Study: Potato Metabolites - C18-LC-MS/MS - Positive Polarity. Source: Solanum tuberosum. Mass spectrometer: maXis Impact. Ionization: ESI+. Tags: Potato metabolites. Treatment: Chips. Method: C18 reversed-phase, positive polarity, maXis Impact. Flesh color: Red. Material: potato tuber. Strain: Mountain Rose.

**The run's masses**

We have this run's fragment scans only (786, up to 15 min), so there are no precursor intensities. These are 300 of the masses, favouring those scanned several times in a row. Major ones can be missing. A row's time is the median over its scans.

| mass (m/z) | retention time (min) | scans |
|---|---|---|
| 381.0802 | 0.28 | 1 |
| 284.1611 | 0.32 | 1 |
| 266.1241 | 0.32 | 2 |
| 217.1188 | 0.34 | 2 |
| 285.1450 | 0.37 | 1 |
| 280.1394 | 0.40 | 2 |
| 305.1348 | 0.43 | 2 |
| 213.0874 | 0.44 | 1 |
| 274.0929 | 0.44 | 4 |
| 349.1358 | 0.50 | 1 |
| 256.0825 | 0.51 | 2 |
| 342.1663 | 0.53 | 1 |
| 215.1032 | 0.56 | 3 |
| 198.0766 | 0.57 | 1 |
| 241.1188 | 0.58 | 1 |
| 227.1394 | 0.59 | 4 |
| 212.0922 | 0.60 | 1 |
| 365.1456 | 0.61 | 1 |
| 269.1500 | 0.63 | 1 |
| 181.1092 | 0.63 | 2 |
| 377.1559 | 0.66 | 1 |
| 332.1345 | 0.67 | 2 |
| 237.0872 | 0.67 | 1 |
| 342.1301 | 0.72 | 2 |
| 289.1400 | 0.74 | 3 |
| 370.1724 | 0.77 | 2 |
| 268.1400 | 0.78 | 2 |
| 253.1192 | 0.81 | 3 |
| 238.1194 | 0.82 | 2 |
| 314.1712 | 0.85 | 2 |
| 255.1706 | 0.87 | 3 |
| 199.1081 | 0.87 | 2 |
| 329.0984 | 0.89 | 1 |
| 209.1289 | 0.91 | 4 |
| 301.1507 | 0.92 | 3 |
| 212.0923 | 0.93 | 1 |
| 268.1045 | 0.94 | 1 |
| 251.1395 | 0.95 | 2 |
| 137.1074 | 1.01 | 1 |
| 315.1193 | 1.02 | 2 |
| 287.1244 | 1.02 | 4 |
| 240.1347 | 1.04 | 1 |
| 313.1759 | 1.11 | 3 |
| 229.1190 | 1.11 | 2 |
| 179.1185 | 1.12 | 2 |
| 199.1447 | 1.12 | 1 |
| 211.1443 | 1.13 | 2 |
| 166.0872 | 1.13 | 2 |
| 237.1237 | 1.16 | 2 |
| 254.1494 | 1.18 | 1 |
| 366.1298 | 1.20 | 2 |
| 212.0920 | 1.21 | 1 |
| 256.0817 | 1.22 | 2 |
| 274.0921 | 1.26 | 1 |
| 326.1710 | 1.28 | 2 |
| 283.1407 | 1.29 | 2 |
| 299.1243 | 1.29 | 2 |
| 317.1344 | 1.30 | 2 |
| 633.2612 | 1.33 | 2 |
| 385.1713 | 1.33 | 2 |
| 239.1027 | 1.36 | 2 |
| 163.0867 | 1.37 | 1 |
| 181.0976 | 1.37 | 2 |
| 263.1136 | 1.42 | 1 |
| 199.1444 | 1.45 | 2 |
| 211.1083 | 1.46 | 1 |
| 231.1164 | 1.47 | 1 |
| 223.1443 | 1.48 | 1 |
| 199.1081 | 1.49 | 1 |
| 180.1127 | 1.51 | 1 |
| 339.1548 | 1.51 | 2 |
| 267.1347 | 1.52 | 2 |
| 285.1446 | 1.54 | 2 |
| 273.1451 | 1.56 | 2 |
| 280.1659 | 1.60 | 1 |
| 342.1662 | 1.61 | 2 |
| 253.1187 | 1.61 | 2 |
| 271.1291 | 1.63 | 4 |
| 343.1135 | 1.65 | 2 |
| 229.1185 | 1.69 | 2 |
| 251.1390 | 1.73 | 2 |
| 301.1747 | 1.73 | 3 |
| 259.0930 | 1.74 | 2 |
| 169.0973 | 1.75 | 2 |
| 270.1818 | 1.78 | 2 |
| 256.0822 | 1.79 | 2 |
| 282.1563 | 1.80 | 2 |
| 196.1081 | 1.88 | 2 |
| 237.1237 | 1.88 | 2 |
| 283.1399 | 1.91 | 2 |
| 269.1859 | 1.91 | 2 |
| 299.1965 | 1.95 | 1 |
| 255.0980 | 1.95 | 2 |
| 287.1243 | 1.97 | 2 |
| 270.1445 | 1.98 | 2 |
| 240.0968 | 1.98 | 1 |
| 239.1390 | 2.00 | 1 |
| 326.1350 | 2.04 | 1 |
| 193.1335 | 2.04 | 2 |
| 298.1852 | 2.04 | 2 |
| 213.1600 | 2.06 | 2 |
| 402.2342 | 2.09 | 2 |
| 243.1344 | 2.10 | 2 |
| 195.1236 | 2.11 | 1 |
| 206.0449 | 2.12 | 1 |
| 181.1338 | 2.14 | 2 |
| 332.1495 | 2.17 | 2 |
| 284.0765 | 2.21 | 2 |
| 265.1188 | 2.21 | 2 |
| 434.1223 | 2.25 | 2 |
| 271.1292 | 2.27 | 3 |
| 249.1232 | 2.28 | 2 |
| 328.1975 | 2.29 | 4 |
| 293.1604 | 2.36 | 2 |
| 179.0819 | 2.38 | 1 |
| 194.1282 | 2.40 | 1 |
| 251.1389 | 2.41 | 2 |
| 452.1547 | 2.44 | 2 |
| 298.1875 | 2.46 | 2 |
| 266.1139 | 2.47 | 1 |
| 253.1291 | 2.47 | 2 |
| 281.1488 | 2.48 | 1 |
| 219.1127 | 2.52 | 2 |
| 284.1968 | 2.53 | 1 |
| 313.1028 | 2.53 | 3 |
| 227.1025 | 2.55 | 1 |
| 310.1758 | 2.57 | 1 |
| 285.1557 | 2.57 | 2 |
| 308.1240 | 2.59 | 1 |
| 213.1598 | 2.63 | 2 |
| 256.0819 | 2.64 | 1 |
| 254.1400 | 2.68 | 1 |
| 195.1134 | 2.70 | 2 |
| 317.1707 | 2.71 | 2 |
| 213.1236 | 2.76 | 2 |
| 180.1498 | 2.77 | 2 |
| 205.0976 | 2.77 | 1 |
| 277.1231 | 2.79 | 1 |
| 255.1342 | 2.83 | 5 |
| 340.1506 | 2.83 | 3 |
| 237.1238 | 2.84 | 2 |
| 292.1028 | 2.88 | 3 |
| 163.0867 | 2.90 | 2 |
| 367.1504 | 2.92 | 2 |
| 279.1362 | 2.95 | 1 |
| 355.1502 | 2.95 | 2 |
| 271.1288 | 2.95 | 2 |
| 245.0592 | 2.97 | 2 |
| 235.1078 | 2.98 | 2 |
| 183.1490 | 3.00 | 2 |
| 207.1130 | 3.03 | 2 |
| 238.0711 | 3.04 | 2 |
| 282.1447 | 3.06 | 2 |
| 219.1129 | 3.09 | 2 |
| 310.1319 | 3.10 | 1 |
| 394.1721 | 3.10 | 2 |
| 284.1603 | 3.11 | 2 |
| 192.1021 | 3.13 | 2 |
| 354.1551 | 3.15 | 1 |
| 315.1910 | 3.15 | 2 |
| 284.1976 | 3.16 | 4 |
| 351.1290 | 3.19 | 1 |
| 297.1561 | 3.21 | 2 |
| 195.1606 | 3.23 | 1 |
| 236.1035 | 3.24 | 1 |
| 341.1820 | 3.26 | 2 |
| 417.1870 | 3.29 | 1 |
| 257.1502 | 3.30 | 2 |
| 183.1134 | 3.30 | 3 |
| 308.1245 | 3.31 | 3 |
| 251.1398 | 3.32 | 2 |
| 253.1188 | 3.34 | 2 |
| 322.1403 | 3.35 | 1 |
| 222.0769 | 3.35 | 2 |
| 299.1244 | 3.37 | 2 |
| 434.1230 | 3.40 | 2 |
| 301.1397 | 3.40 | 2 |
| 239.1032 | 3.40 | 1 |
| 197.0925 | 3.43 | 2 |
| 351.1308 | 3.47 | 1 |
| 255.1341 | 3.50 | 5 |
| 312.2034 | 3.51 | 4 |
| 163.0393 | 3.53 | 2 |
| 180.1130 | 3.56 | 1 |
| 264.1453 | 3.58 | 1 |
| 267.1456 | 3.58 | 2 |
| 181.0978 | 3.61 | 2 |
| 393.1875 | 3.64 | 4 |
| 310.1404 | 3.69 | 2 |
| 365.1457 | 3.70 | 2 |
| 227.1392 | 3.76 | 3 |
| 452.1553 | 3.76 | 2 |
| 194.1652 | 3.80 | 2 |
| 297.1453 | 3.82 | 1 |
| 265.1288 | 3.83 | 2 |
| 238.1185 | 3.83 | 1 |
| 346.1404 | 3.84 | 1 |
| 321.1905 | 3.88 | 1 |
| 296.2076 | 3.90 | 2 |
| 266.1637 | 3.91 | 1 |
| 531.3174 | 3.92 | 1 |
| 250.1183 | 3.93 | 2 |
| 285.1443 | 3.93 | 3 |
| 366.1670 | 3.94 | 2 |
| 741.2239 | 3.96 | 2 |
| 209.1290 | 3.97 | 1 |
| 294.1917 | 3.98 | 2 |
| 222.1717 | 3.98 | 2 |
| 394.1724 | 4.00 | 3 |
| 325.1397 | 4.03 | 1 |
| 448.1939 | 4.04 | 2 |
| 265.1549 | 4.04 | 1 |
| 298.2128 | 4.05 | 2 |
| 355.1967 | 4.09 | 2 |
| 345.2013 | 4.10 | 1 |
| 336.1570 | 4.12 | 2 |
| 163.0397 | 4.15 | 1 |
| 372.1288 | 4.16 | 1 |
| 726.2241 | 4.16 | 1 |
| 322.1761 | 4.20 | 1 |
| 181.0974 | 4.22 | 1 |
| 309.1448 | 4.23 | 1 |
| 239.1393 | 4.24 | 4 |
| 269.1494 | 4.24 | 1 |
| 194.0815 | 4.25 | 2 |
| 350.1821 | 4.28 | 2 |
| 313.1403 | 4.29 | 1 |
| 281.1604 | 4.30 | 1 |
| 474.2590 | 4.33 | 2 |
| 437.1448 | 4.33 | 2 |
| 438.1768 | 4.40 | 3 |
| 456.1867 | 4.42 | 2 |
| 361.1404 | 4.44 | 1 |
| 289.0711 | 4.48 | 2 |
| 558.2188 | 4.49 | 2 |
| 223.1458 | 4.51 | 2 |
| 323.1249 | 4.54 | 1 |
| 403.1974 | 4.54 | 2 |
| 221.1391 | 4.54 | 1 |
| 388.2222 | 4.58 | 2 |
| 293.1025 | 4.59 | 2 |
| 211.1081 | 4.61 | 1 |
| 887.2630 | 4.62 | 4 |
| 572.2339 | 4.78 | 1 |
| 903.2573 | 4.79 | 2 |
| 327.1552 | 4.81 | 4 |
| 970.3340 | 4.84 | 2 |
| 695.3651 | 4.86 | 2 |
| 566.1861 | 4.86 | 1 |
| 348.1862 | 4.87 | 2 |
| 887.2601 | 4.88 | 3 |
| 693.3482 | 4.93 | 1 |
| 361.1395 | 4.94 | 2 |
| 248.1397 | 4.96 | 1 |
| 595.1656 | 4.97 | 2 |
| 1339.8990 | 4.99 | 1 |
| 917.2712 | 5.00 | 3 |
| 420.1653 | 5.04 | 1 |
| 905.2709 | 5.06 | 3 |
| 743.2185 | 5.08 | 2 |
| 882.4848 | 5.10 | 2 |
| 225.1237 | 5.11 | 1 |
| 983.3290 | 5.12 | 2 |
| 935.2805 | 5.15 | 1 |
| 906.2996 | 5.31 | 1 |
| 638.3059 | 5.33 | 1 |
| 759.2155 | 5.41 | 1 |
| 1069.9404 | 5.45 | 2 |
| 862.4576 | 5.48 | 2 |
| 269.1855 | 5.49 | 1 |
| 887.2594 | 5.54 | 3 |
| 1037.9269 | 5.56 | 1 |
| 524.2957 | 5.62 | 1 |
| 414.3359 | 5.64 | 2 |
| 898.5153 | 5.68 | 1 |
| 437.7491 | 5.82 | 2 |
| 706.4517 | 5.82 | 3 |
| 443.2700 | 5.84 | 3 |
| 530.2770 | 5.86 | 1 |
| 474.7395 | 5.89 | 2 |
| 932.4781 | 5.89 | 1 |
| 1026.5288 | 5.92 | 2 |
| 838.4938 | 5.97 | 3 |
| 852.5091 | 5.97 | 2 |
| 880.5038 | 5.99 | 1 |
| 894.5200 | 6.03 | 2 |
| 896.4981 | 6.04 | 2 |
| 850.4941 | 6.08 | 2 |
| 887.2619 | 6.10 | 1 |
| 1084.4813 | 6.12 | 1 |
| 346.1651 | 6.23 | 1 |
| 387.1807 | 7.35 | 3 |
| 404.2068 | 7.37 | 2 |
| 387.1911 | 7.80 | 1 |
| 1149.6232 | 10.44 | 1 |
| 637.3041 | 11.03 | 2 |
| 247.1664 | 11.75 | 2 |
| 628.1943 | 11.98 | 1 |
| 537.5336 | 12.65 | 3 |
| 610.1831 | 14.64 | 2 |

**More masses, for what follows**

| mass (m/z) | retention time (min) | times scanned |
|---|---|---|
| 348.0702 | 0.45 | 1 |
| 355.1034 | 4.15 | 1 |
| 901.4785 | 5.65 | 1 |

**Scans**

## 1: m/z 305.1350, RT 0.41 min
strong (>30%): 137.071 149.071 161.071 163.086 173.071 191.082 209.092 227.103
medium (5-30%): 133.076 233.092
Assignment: Tentative: Deoxyfructosazine (C12H20N2O7, [M+H]+), OCC(O)C(O)Cc1cnc(C(O)C(O)C(O)CO)cn1, or a close isomer.
Annotated peaks: m/z 133.076 C8H9N2+ | m/z 137.071 C7H9N2O+ | m/z 149.071 C8H9N2O+ | m/z 161.071 C9H9N2O+ | m/z 163.086 C9H11N2O+ | m/z 173.071 C10H9N2O+ | m/z 191.082 C10H11N2O2+ | m/z 209.092 C10H13N2O3+ | m/z 227.103 C10H15N2O4+ | m/z 233.092 C12H13N2O3+

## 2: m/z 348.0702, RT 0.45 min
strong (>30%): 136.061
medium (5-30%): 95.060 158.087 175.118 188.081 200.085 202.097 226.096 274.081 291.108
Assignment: [M+H]+ of C10H14N5O7P: adenosine 5'-monophosphate, Nc1ncnc2c1ncn2C1OC(COP(=O)(O)O)C(O)C1O, or an isomer much like it. Estimated probability 0.93.
Ranked candidates for C10H14N5O7P [M+H]+: 0.45 adenosine 5'-monophosphate, Nc1ncnc2c1ncn2C1OC(COP(=O)(O)O)C(O)C1O | 0.10 3'-AMP, Nc1ncnc2c1ncn2C1OC(CO)C(OP(=O)(O)O)C1O | 0.08 2'-Adenylic acid, Nc1ncnc2c1ncn2C1OC(CO)C(O)C1OP(=O)(O)O | 0.06 Nc1ncnc2c1ncn2C1(O)OCC(OCP(=O)(O)O)C1O | 0.04 Alpha-adenosine monophosphate, Nc1ncnc2ncn(C3OC(COP(=O)(O)O)C(O)C3O)c12 | 0.27 none of these
Annotated peaks: m/z 95.060 C5H7N2+ | m/z 188.081 C10H10N3O+

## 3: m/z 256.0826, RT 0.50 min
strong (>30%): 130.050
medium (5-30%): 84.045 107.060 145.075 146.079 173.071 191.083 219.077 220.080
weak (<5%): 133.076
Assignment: [M+H]+ of C11H13NO6; best candidate, uncertain: ribosylnicotinic acid, O=C([O-])c1ccc[n+](C2OC(CO)C(O)C2O)c1. A better scan would help confirm this. Estimated probability 0.58.
Ranked candidates for C11H13NO6 [M+H]+: 0.58 ribosylnicotinic acid, O=C([O-])c1ccc[n+](C2OC(CO)C(O)C2O)c1 | 0.42 none of these
Annotated peaks: m/z 84.045 C4H6NO+ | m/z 130.050 C5H8NO3+

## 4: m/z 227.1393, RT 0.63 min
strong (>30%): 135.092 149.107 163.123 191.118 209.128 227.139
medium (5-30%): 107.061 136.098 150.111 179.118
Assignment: Ion C11H19N2O3+, likely [M+H]+ of C11H18N2O3; structure open. Estimated probability 1.00.
Annotated peaks: m/z 107.061 C6H7N2+ | m/z 136.098 C8H12N2+• | m/z 149.107 C9H13N2+ | m/z 163.123 C10H15N2+ | m/z 179.118 C10H15N2O+ | m/z 191.118 C11H15N2O+ | m/z 209.128 C11H17N2O2+ | m/z 227.139 precursor

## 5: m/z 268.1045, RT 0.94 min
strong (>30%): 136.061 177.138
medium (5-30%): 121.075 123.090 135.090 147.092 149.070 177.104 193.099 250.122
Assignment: [M+H]+ of C10H13N5O4; best candidate, uncertain: Adenosine, Nc1ncnc2c1ncn2C1OC(CO)C(O)C1O. A better scan would help confirm this. Estimated probability 0.51.
Ranked candidates for C10H13N5O4 [M+H]+: 0.51 Adenosine, Nc1ncnc2c1ncn2C1OC(CO)C(O)C1O | 0.49 none of these
Annotated peaks: m/z 136.061 C5H6N5+ | m/z 149.070 C8H9N2O+

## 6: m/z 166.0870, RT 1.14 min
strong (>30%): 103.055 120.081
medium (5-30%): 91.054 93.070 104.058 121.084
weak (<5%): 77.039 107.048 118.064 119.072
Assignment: C9H11NO2, seen as [M+H]+. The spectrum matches Phenylalanine, c1ccccc1CC(N)C(=O)O (MSI level 2).
Annotated peaks: m/z 91.054 C7H7+ benzyl/tropylium | m/z 93.070 C7H9+ (piece *Cc1ccccc1) | m/z 103.055 C8H7+ | m/z 120.081 C8H10N+ phenylalanine immonium

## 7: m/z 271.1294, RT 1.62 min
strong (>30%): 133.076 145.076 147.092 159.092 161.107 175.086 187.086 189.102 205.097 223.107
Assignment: Ion C12H19N2O5+, likely [M+H]+ of C12H18N2O5; structure open. Estimated probability 0.93.
Ranked candidates: 0.43 OCC(O)C=Cc1cnc(CC(O)C(O)CO)cn1 as [M+H]+ | 0.06 4-[6-(2,3,4-trihydroxybutyl)pyrazin-2-yl]butane-1,2,3-triol, OCC(O)C(O)Cc1cncc(CC(O)C(O)CO)n1 as [M+H-H2O]+ | 0.51 none of these
Annotated peaks: m/z 133.076 C8H9N2+ | m/z 145.076 C9H9N2+ | m/z 159.092 C10H11N2+ | m/z 161.107 C10H13N2+ | m/z 175.086 C10H11N2O+ | m/z 187.086 C11H11N2O+ | m/z 189.102 C11H13N2O+ | m/z 205.097 C11H13N2O2+ | m/z 223.107 C11H15N2O3+

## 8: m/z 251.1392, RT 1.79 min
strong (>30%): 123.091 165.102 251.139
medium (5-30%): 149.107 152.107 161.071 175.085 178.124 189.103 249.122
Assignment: Likely Caffeoyl putrescin, NCCCCNC(=O)C=Cc1ccc(O)c(O)c1 or a close isomer (C13H18N2O3, [M+H]+). Estimated probability 0.75. Class: Cinnamic acids and derivatives. A better scan would help confirm this.
Ranked candidates for C13H18N2O3 [M+H]+: 0.30 Caffeoyl putrescin, NCCCCNC(=O)C=Cc1ccc(O)c(O)c1 | 0.70 none of these
Annotated peaks: m/z 123.091 C7H11N2+ | m/z 149.107 C9H13N2+ | m/z 152.107 C9H14NO+ | m/z 161.071 C9H9N2O+ | m/z 165.102 C9H13N2O+ | m/z 189.103 C11H13N2O+ | m/z 251.139 precursor

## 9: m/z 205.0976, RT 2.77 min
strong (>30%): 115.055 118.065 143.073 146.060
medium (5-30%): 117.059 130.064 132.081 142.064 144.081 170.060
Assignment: C11H12N2O2, seen as [M+H]+. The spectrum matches Tryptophan, NC(Cc1c[nH]c2ccccc12)C(=O)O (MSI level 2). No standard was run, so an isomer is possible.
Annotated peaks: m/z 115.055 C9H7+ | m/z 118.065 C8H8N+ (piece *c1c[nH]c2ccccc12) | m/z 130.064 C9H8N+ indolylmethyl (quinolinium) | m/z 132.081 C9H10N+ (piece *Cc1c[nH]c2ccccc12) | m/z 142.064 C10H8N+ | m/z 143.073 C10H9N+• | m/z 144.081 C10H10N+ | m/z 146.060 C9H8NO+ | m/z 170.060 C11H8NO+

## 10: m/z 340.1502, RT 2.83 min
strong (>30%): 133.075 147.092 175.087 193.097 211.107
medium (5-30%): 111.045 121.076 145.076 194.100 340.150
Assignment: Ion C15H22N3O6+, likely [M+H]+ of C15H21N3O6; structure open. Estimated probability 0.83.
Annotated peaks: m/z 111.045 C6H7O2+ | m/z 121.076 C7H9N2+ | m/z 133.075 C8H9N2+ | m/z 145.076 C9H9N2+ | m/z 175.087 C10H11N2O+ | m/z 193.097 C10H13N2O2+ | m/z 211.107 C10H15N2O3+ | m/z 340.150 precursor

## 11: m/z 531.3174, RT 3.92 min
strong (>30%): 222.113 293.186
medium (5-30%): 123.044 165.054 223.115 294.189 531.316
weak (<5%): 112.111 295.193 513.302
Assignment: Likely Kukoamine A, O=C(CCc1ccc(O)c(O)c1)NCCCNCCCCNCCCNC(=O)CCc1ccc(O)c(O)c1 (C28H42N4O6, [M+H]+). Estimated probability 0.80.
Ranked candidates for C28H42N4O6 [M+H]+: 0.80 Kukoamine A, O=C(CCc1ccc(O)c(O)c1)NCCCNCCCCNCCCNC(=O)CCc1ccc(O)c(O)c1 | 0.14 Kukoamine B, NCCCN(CCCCNCCCNC(=O)CCc1ccc(O)c(O)c1)C(=O)CCc1ccc(O)c(O)c1 | 0.06 none of these
Annotated peaks: m/z 123.044 C7H7O2+ (piece *Cc1ccc(O)c(O)c1) | m/z 165.054 C9H9O3+ (piece *C(=O)CCc1ccc(O)c(O)c1) | m/z 222.113 C12H16NO3+ (piece *CCCNC(=O)CCc1ccc(O)c(O)c1) | m/z 293.186 C16H25N2O3+ (piece *CCCCNCCCNC(=O)CCc1ccc(O)c(O)c1) | m/z 531.316 precursor

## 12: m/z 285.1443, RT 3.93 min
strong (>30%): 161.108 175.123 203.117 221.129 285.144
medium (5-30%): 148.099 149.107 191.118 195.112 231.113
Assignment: Ion C13H21N2O5+, likely [M+H]+ of C13H20N2O5; structure open. Estimated probability 0.93.
Annotated peaks: m/z 148.099 C9H12N2+• | m/z 149.107 C9H13N2+ | m/z 161.108 C10H13N2+ | m/z 175.123 C11H15N2+ | m/z 191.118 C11H15N2O+ | m/z 195.112 C10H15N2O2+ | m/z 203.117 C12H15N2O+ | m/z 221.129 C12H17N2O2+ | m/z 231.113 C13H15N2O2+ | m/z 285.144 precursor

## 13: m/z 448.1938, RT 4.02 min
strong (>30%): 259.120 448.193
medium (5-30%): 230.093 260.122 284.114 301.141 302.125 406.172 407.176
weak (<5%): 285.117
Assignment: [M+H]+ of C19H25N7O6; best candidate, uncertain: NC1=NC2NCC(CNc3ccc(C(=O)NC(CCC(=O)O)C(=O)O)cc3)NC2C(=O)N1. Estimated probability 0.59.
Ranked candidates for C19H25N7O6 [M+H]+: 0.59 NC1=NC2NCC(CNc3ccc(C(=O)NC(CCC(=O)O)C(=O)O)cc3)NC2C(=O)N1 | 0.41 none of these
Annotated peaks: m/z 230.093 C12H12N3O2+ | m/z 259.120 C13H15N4O2+ | m/z 302.125 C14H16N5O3+ | m/z 406.172 C18H24N5O6+

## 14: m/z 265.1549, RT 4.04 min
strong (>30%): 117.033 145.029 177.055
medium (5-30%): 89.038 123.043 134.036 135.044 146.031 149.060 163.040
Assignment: Level 3: C14H20N2O3 | [M+H]+ | Feruloylputrescine or isomer | COc1cc(C=CC(=O)NCCCCN)ccc1O.
Annotated peaks: m/z 89.038 C7H5+ | m/z 117.033 C8H5O+ | m/z 135.044 C8H7O2+ | m/z 145.029 C9H5O2+ | m/z 149.060 C9H9O2+ | m/z 163.040 C9H7O3+ | m/z 177.055 C10H9O3+

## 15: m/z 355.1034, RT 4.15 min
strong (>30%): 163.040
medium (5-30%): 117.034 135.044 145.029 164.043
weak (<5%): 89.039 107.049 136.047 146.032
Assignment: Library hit: Chlorogenic Acid; C16H18O9; [M+H]+; C(=Cc1ccc(O)c(O)c1)C(=O)OC1CC(O)(C(=O)O)CC(O)C1O. Alternative with the same formula: Cryptochlorogenic acid (O=C(C=Cc1ccc(O)c(O)c1)OC1C(O)CC(O)(C(=O)O)CC1O).
Annotated peaks: m/z 89.039 C7H5+ | m/z 107.049 C7H7O+ | m/z 117.034 C8H5O+ | m/z 135.044 C8H7O2+ | m/z 145.029 C9H5O2+ | m/z 163.040 C9H7O3+

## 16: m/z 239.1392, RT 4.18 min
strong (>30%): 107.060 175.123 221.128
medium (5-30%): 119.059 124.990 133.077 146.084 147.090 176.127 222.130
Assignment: Ion C12H19N2O3+, likely [M+H]+ of C12H18N2O3; structure open. Estimated probability 0.96.
Annotated peaks: m/z 107.060 C6H7N2+ | m/z 119.059 C7H7N2+ | m/z 175.123 C11H15N2+ | m/z 221.128 C12H17N2O2+

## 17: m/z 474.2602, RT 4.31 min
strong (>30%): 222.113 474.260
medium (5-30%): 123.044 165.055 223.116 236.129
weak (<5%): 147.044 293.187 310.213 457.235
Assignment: Likely Di-dihydrocaffeoyl spermidine, O=C(CCc1ccc(O)c(O)c1)NCCCCNCCCNC(=O)CCc1ccc(O)c(O)c1 (C25H35N3O6, [M+H]+). Estimated probability 0.81.
Ranked candidates for C25H35N3O6 [M+H]+: 0.81 Di-dihydrocaffeoyl spermidine, O=C(CCc1ccc(O)c(O)c1)NCCCCNCCCNC(=O)CCc1ccc(O)c(O)c1 | 0.06 NCCCCN(CCCNC(=O)CCc1ccc(O)c(O)c1)C(=O)CCc1ccc(O)c(O)c1 | 0.03 NCCCNCCCCN(C(=O)CCc1ccc(O)c(O)c1)C(=O)CCc1ccc(O)c(O)c1 | 0.03 NCCCN(CCCCNC(=O)CCc1ccc(O)c(O)c1)C(=O)CCc1ccc(O)c(O)c1 | 0.07 none of these
Annotated peaks: m/z 123.044 C7H7O2+ (piece *Cc1ccc(O)c(O)c1) | m/z 165.055 C9H9O3+ (piece *C(=O)CCc1ccc(O)c(O)c1) | m/z 222.113 C12H16NO3+ (piece *CCCNC(=O)CCc1ccc(O)c(O)c1) | m/z 236.129 C13H18NO3+ (piece *CCCCNC(=O)CCc1ccc(O)c(O)c1) | m/z 474.260 precursor

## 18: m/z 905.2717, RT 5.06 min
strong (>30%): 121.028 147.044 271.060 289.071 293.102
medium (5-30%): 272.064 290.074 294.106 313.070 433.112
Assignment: Ion C42H49O22+, likely [M+H]+ of C42H48O22; structure open. Estimated probability 0.93.
Ranked candidates for C42H48O22 [M+H]+: 0.13 CC1OC(OCC2OC(OC3=C(c4ccc(O)c(O)c4)OC4=CC(O)C=C(OC5OC(CO)C(O)C(O)C5O)C4=C3)C(O)C(O)C2O)C(O)C(O)C1OC(=O)C=Cc1ccc(O)cc1 (in silico) | 0.87 none of these
Annotated peaks: m/z 121.028 C7H5O2+ | m/z 147.044 C9H7O2+ | m/z 271.060 C15H11O5+ | m/z 289.071 C15H13O6+ | m/z 293.102 C15H17O6+ | m/z 313.070 C17H13O6+ | m/z 433.112 C21H21O10+

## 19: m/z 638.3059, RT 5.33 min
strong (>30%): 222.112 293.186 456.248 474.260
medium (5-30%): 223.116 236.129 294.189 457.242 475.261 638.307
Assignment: [M+H]+ of C34H43N3O9; best candidate, uncertain: O=C(CCc1ccc(O)c(O)c1)NCCCCN(CCCNC(=O)CCc1ccc(O)c(O)c1)C(=O)CCc1ccc(O)c(O)c1. Estimated probability 0.58.
Ranked candidates for C34H43N3O9 [M+H]+: 0.58 O=C(CCc1ccc(O)c(O)c1)NCCCCN(CCCNC(=O)CCc1ccc(O)c(O)c1)C(=O)CCc1ccc(O)c(O)c1 | 0.42 none of these
Annotated peaks: m/z 222.112 C12H16NO3+ | m/z 236.129 C13H18NO3+ | m/z 293.186 C16H25N2O3+ | m/z 456.248 C25H34N3O5+ | m/z 457.242 C23H37O9+ | m/z 638.307 precursor

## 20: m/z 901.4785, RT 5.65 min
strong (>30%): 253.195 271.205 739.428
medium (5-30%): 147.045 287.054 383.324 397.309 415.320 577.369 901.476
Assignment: [M+H-H2O]+ of C45H74O19; a weak lead is CC(CCC1(O)OC2CC3C4CC=C5CC(OC6OC(CO)C(OC7OC(CO)C(O)C(O)C7O)C(O)C6O)CCC5(C)C4CCC3(C)C2C1C)COC1OC(CO)C(O)C(O)C1O or something close to it. Estimated probability 0.52.
Ranked candidates for C45H74O19 [M+H-H2O]+: 0.04 CC(CCC1(O)OC2CC3C4CC=C5CC(OC6OC(CO)C(O)C(O)C6OC6OC(CO)C(O)C(O)C6O)CCC5(C)C4CCC3(C)C2C1C)COC1OC(CO)C(O)C(O)C1O | 0.04 Melongoside O, CC(CCC1(O)OC2CC3C4CC=C5CC(OC6OC(CO)C(O)C(OC7OC(CO)C(O)C(O)C7O)C6O)CCC5(C)C4CCC3(C)C2C1C)COC1OC(CO)C(O)C(O)C1O | 0.04 CC(CCC1(O)OC2CC3C4CC=C5CC(OC6OC(CO)C(OC7OC(CO)C(O)C(O)C7O)C(O)C6O)CCC5(C)C4CCC3(C)C2C1C)COC1OC(CO)C(O)C(O)C1O | 0.88 none of these
Annotated peaks: m/z 253.195 C19H25+ | m/z 271.205 C19H27O+ | m/z 287.054 C15H11O6+ | m/z 397.309 C27H41O2+ | m/z 415.320 C27H43O3+ | m/z 577.369 C33H53O8+ | m/z 739.428 C39H63O13+ | m/z 901.476 precursor

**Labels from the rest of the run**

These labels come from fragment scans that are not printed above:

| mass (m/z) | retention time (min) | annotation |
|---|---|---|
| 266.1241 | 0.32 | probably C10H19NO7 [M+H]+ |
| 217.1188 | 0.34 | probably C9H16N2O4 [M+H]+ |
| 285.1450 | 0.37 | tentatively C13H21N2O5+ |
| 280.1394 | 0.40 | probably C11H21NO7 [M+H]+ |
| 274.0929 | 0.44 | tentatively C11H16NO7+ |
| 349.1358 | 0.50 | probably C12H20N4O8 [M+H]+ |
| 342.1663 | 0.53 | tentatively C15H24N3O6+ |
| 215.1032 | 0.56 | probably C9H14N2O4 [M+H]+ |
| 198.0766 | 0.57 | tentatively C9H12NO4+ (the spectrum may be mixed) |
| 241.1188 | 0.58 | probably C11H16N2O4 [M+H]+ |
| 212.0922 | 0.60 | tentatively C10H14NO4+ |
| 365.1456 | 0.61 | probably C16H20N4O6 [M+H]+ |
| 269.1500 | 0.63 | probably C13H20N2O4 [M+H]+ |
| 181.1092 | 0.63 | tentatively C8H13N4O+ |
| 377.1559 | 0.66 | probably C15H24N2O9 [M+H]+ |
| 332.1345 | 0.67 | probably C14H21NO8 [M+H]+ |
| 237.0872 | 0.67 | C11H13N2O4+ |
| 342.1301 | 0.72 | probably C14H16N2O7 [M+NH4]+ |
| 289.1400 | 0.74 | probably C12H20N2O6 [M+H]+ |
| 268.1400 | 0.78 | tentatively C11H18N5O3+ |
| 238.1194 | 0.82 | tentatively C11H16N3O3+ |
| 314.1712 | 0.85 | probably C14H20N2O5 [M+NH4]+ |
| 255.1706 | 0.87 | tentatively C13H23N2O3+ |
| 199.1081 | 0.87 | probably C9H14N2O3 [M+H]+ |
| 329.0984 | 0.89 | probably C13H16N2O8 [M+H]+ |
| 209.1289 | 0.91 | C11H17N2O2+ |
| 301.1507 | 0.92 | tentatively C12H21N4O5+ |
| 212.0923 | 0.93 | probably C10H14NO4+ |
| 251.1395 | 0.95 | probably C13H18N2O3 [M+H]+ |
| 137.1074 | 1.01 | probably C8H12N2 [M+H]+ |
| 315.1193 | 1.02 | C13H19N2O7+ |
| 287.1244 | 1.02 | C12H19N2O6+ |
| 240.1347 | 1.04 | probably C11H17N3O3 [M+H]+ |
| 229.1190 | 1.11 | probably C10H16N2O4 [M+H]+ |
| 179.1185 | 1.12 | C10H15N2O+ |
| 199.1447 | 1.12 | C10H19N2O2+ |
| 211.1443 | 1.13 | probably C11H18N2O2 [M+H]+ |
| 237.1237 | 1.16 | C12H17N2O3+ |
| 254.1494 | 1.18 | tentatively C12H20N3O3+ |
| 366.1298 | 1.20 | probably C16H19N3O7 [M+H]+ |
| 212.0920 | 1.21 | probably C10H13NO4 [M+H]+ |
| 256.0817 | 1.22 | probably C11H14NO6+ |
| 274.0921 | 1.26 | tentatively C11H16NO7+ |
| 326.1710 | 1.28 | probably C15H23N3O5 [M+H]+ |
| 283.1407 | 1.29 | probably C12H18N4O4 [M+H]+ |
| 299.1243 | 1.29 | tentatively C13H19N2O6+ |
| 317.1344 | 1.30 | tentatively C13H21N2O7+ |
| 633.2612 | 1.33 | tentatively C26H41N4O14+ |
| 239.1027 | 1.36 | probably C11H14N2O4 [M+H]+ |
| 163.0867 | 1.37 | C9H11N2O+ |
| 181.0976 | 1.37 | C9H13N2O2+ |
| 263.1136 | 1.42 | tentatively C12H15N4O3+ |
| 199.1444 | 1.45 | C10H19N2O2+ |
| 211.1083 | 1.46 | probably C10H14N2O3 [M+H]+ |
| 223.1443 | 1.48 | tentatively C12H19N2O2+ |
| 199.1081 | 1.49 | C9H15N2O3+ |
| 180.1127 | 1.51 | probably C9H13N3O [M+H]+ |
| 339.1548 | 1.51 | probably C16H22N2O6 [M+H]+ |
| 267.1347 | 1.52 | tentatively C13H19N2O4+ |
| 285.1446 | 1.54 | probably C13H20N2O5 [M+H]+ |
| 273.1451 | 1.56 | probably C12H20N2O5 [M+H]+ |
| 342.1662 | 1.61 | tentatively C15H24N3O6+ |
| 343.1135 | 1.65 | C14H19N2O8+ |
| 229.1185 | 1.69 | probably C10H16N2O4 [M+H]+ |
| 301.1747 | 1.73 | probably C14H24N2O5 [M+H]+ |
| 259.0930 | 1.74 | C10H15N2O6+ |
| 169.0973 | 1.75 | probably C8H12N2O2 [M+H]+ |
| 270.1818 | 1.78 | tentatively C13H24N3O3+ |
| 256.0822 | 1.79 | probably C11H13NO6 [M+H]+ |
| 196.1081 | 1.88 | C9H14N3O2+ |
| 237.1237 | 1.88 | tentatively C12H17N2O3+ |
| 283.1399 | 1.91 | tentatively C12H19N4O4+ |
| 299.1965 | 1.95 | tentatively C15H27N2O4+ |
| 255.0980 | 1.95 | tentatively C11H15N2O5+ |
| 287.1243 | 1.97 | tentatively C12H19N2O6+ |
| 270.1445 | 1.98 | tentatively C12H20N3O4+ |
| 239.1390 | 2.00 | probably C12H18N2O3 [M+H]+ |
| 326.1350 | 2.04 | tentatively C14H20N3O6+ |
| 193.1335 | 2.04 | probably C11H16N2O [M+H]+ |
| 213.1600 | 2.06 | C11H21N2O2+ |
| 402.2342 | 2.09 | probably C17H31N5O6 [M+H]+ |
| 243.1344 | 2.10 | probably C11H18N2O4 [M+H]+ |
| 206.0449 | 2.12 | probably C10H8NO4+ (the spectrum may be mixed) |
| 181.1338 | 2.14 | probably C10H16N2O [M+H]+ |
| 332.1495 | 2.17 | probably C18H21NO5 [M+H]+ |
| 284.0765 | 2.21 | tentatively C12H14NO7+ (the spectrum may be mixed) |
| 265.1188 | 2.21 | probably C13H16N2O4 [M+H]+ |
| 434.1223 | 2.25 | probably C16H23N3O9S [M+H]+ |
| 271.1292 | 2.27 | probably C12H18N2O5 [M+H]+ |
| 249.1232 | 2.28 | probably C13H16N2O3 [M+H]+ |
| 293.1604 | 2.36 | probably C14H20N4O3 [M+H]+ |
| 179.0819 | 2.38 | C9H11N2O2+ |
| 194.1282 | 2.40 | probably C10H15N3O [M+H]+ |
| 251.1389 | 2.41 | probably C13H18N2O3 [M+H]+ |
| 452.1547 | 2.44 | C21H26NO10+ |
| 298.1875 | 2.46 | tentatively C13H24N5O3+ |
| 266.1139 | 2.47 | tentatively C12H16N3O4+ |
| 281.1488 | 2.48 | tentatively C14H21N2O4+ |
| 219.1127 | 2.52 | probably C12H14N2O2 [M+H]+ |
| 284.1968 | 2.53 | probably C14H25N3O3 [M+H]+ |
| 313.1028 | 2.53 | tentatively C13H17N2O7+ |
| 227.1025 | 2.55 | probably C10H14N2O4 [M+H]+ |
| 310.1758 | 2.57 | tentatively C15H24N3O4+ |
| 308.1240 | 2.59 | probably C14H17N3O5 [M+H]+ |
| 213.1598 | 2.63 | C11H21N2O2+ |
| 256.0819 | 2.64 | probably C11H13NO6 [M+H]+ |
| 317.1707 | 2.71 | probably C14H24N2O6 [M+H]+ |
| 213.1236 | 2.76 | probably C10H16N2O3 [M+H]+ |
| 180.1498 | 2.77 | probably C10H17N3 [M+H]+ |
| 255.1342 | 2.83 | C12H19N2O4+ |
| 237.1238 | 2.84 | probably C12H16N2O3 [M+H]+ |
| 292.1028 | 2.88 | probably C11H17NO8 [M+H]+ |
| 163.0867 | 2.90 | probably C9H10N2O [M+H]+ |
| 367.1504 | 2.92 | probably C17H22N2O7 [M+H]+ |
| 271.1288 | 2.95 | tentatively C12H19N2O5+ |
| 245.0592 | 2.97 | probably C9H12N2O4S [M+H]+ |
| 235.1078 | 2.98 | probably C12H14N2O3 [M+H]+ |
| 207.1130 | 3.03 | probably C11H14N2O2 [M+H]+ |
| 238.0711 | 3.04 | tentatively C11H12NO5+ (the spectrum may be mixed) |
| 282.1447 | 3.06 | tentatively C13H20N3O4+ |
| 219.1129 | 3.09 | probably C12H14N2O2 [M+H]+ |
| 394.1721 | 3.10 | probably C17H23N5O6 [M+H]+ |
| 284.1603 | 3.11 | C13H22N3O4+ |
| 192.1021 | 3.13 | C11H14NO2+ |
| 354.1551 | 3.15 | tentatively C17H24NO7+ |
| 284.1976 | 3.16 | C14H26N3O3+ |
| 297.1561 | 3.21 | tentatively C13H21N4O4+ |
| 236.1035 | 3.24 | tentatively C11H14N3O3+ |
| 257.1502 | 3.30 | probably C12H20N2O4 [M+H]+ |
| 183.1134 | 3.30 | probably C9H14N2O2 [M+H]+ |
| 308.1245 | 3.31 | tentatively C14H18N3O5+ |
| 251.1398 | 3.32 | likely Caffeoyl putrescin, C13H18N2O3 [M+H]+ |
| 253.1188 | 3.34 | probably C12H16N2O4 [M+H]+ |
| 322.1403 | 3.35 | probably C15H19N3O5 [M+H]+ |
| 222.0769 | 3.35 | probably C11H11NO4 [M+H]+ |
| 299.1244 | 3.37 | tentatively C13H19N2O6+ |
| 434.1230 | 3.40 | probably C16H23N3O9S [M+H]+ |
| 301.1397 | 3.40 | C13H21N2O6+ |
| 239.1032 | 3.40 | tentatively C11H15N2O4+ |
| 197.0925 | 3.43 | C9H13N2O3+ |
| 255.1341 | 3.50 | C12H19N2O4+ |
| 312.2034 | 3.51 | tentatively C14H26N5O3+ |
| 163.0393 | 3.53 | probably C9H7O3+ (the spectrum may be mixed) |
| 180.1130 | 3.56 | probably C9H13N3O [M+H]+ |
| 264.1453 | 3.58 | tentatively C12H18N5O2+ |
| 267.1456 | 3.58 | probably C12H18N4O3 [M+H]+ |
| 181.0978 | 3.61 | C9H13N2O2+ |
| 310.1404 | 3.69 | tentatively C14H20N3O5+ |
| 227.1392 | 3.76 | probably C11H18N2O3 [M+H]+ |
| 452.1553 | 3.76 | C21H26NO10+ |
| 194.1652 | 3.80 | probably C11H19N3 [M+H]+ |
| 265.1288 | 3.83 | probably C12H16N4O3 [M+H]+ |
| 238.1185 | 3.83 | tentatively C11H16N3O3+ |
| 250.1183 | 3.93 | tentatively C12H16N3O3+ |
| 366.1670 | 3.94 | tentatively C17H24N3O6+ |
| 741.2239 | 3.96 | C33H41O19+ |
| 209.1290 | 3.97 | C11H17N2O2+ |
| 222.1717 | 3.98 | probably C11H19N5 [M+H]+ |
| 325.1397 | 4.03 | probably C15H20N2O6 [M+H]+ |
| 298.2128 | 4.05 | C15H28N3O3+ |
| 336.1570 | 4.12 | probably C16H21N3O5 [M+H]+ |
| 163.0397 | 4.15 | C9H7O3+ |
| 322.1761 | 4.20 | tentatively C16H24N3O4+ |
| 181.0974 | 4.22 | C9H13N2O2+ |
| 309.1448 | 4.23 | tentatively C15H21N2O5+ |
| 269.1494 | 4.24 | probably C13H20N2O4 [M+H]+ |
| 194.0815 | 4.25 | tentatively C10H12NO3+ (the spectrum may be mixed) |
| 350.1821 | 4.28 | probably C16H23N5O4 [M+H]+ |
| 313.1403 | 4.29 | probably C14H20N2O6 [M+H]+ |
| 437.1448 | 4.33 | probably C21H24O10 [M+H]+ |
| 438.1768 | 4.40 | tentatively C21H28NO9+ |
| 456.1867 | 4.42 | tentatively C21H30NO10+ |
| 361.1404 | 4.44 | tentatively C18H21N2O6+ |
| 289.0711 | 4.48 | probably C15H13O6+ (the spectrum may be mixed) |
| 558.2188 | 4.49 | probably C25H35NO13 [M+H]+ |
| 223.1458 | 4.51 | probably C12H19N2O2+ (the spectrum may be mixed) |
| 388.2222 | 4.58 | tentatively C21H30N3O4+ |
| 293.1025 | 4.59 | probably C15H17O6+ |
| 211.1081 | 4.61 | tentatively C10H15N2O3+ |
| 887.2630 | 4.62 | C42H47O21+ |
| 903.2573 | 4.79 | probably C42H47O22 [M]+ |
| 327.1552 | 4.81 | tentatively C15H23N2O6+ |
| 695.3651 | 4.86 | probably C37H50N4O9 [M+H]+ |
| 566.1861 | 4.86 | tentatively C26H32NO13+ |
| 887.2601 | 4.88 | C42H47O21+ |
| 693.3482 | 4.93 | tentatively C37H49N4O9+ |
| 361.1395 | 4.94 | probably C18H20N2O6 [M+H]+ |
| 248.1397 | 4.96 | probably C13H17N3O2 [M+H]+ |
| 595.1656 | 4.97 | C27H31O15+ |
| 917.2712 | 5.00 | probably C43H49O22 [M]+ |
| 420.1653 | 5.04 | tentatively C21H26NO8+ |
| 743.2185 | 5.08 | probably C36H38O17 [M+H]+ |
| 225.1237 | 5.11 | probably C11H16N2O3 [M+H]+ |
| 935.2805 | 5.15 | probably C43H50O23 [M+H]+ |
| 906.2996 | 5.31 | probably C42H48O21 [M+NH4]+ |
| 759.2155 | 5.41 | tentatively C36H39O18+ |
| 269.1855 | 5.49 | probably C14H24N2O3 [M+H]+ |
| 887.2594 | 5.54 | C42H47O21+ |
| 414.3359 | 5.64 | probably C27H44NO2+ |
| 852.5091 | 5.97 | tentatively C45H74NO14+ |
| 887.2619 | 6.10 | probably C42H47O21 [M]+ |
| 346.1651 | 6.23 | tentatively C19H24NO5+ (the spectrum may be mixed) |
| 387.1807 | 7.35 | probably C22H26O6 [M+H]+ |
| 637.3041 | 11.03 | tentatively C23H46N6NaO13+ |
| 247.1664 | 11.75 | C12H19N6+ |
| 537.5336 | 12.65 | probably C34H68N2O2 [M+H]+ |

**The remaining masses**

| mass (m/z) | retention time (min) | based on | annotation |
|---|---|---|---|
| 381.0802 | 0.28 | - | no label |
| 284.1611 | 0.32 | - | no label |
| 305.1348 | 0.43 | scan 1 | tentatively Deoxyfructosazine or an isomer, C12H20N2O7 [M+H]+ |
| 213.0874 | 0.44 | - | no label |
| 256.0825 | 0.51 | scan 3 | tentatively ribosylnicotinic acid, C11H13NO6 [M+H]+ |
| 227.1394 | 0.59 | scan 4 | probably C11H18N2O3 [M+H]+ |
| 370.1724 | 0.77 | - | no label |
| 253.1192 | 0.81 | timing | probably [M+H-2H2O]+ of the molecule that gives 289.1400 (C12H20N2O6) |
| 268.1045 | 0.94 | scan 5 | tentatively Adenosine, C10H13N5O4 [M+H]+ |
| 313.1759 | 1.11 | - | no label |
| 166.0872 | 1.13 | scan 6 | putatively Phenylalanine, C9H11NO2 [M+H]+ |
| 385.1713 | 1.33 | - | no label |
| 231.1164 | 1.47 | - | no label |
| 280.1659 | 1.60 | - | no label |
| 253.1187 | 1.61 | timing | probably [M+H-H2O]+ of the molecule that gives 271.1291 (C12H18N2O5) |
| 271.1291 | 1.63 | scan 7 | probably C12H18N2O5 [M+H]+ |
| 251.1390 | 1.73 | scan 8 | likely Caffeoyl putrescin or an isomer, C13H18N2O3 [M+H]+ |
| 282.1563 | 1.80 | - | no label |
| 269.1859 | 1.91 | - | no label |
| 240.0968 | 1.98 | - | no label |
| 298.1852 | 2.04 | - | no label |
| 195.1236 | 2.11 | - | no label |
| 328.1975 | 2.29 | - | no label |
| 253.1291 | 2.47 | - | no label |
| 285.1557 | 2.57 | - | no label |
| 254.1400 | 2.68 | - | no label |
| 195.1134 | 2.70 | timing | probably [M+H-H2O]+ of the molecule that gives 213.1236 (C10H16N2O3) |
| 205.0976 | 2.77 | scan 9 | putatively Tryptophan, C11H12N2O2 [M+H]+ |
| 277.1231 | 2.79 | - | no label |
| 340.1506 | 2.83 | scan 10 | probably C15H21N3O6 [M+H]+ |
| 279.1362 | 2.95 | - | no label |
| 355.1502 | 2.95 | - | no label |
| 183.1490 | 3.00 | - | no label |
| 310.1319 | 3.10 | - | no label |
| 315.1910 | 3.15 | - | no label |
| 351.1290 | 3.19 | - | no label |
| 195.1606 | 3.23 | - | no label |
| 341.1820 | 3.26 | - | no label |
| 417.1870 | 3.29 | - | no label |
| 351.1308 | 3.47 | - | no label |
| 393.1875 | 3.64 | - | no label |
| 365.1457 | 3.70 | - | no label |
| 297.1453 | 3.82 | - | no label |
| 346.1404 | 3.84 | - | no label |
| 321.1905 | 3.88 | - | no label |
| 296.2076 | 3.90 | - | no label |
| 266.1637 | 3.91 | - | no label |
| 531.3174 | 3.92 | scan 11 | likely Kukoamine A, C28H42N4O6 [M+H]+ |
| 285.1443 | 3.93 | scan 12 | probably C13H20N2O5 [M+H]+ |
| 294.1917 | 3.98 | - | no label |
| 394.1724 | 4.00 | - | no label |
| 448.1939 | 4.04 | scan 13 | tentatively NC1=NC2NCC(CNc3ccc(C(=O)NC(CCC(=O)O)C(=O)O)cc3)NC2C(=O)N1, C19H25N7O6 [M+H]+ |
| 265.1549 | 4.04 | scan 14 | tentatively Feruloylputrescine or an isomer, C14H20N2O3 [M+H]+ |
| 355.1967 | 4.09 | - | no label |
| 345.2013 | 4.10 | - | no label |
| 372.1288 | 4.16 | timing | probably [M+NH4]+ of the molecule that gives 355.1034 (putatively Chlorogenic Acid or an isomer) |
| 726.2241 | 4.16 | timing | probably [2M+NH4]+ of the molecule that gives 355.1034 (putatively Chlorogenic Acid or an isomer) |
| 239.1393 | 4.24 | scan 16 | probably C12H18N2O3 [M+H]+ |
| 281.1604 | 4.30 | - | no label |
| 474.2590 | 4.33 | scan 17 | likely Di-dihydrocaffeoyl spermidine, C25H35N3O6 [M+H]+ |
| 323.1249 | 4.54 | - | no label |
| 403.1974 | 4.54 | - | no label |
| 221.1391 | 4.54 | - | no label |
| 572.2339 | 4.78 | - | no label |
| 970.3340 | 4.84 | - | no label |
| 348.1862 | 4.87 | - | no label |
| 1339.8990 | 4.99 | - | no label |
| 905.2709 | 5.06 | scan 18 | probably C42H48O22 [M+H]+ |
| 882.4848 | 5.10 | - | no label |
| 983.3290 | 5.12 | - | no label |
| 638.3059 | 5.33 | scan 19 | tentatively O=C(CCc1ccc(O)c(O)c1)NCCCCN(CCCNC(=O)CCc1ccc(O)c(O)c1)C(=O)CCc1ccc(O)c(O)c1, C34H43N3O9 [M+H]+ |
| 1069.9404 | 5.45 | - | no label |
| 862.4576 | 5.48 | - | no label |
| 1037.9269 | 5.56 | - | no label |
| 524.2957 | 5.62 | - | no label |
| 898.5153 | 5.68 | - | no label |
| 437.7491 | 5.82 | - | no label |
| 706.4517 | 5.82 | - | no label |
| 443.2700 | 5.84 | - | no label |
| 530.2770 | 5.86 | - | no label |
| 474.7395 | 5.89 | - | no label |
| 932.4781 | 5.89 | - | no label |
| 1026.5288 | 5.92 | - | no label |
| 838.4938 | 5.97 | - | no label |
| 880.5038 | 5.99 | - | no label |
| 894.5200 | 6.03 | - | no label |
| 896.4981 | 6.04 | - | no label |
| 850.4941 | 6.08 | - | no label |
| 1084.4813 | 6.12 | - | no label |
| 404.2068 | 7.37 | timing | probably [M+NH4]+ of the molecule that gives 387.1807 (C22H26O6) |
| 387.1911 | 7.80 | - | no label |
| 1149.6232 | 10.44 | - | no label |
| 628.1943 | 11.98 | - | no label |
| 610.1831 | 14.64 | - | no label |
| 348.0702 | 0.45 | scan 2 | adenosine 5'-monophosphate or an isomer, C10H14N5O7P [M+H]+ |
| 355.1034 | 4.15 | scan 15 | putatively Chlorogenic Acid or an isomer, C16H18O9 [M+H]+ |
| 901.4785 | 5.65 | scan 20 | tentatively CC(CCC1(O)OC2CC3C4CC=C5CC(OC6OC(CO)C(OC7OC(CO)C(O)C(O)C7O)C(O)C6O)CCC5(C)C4CCC3(C)C2C1C)COC1OC(CO)C(O)C(O)C1O or an isomer, C45H74O19 [M+H-H2O]+ |

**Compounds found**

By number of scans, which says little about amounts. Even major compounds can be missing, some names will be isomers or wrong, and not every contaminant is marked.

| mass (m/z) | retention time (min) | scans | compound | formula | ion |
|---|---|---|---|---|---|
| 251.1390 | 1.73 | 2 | likely Caffeoyl putrescin or an isomer | C13H18N2O3 | [M+H]+ |
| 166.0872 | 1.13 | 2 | putatively Phenylalanine | C9H11NO2 | [M+H]+ |
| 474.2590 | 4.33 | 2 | likely Di-dihydrocaffeoyl spermidine | C25H35N3O6 | [M+H]+ |
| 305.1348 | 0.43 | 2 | tentatively Deoxyfructosazine or an isomer | C12H20N2O7 | [M+H]+ |
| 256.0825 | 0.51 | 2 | tentatively ribosylnicotinic acid | C11H13NO6 | [M+H]+ |
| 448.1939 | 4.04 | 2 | tentatively NC1=NC2NCC(CNc3ccc(C(=O)NC(CCC(=O)O)C(=O)O)cc3)NC2C(=O)N1 | C19H25N7O6 | [M+H]+ |
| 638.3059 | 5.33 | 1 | tentatively O=C(CCc1ccc(O)c(O)c1)NCCCCN(CCCNC(=O)CCc1ccc(O)c(O)c1)C(=O)CCc1ccc(O)c(O)c1 | C34H43N3O9 | [M+H]+ |
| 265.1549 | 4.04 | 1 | tentatively Feruloylputrescine or an isomer | C14H20N2O3 | [M+H]+ |
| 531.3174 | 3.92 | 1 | likely Kukoamine A | C28H42N4O6 | [M+H]+ |
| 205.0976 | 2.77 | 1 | putatively Tryptophan | C11H12N2O2 | [M+H]+ |
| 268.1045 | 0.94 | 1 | tentatively Adenosine | C10H13N5O4 | [M+H]+ |
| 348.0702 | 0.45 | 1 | adenosine 5'-monophosphate or an isomer | C10H14N5O7P | [M+H]+ |
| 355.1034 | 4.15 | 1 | putatively Chlorogenic Acid or an isomer | C16H18O9 | [M+H]+ |
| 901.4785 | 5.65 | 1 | tentatively CC(CCC1(O)OC2CC3C4CC=C5CC(OC6OC(CO)C(OC7OC(CO)C(O)C(O)C7O)C(O)C6O)CCC5(C)C4CCC3(C)C2C1C)COC1OC(CO)C(O)C(O)C1O or an isomer | C45H74O19 | [M+H-H2O]+ |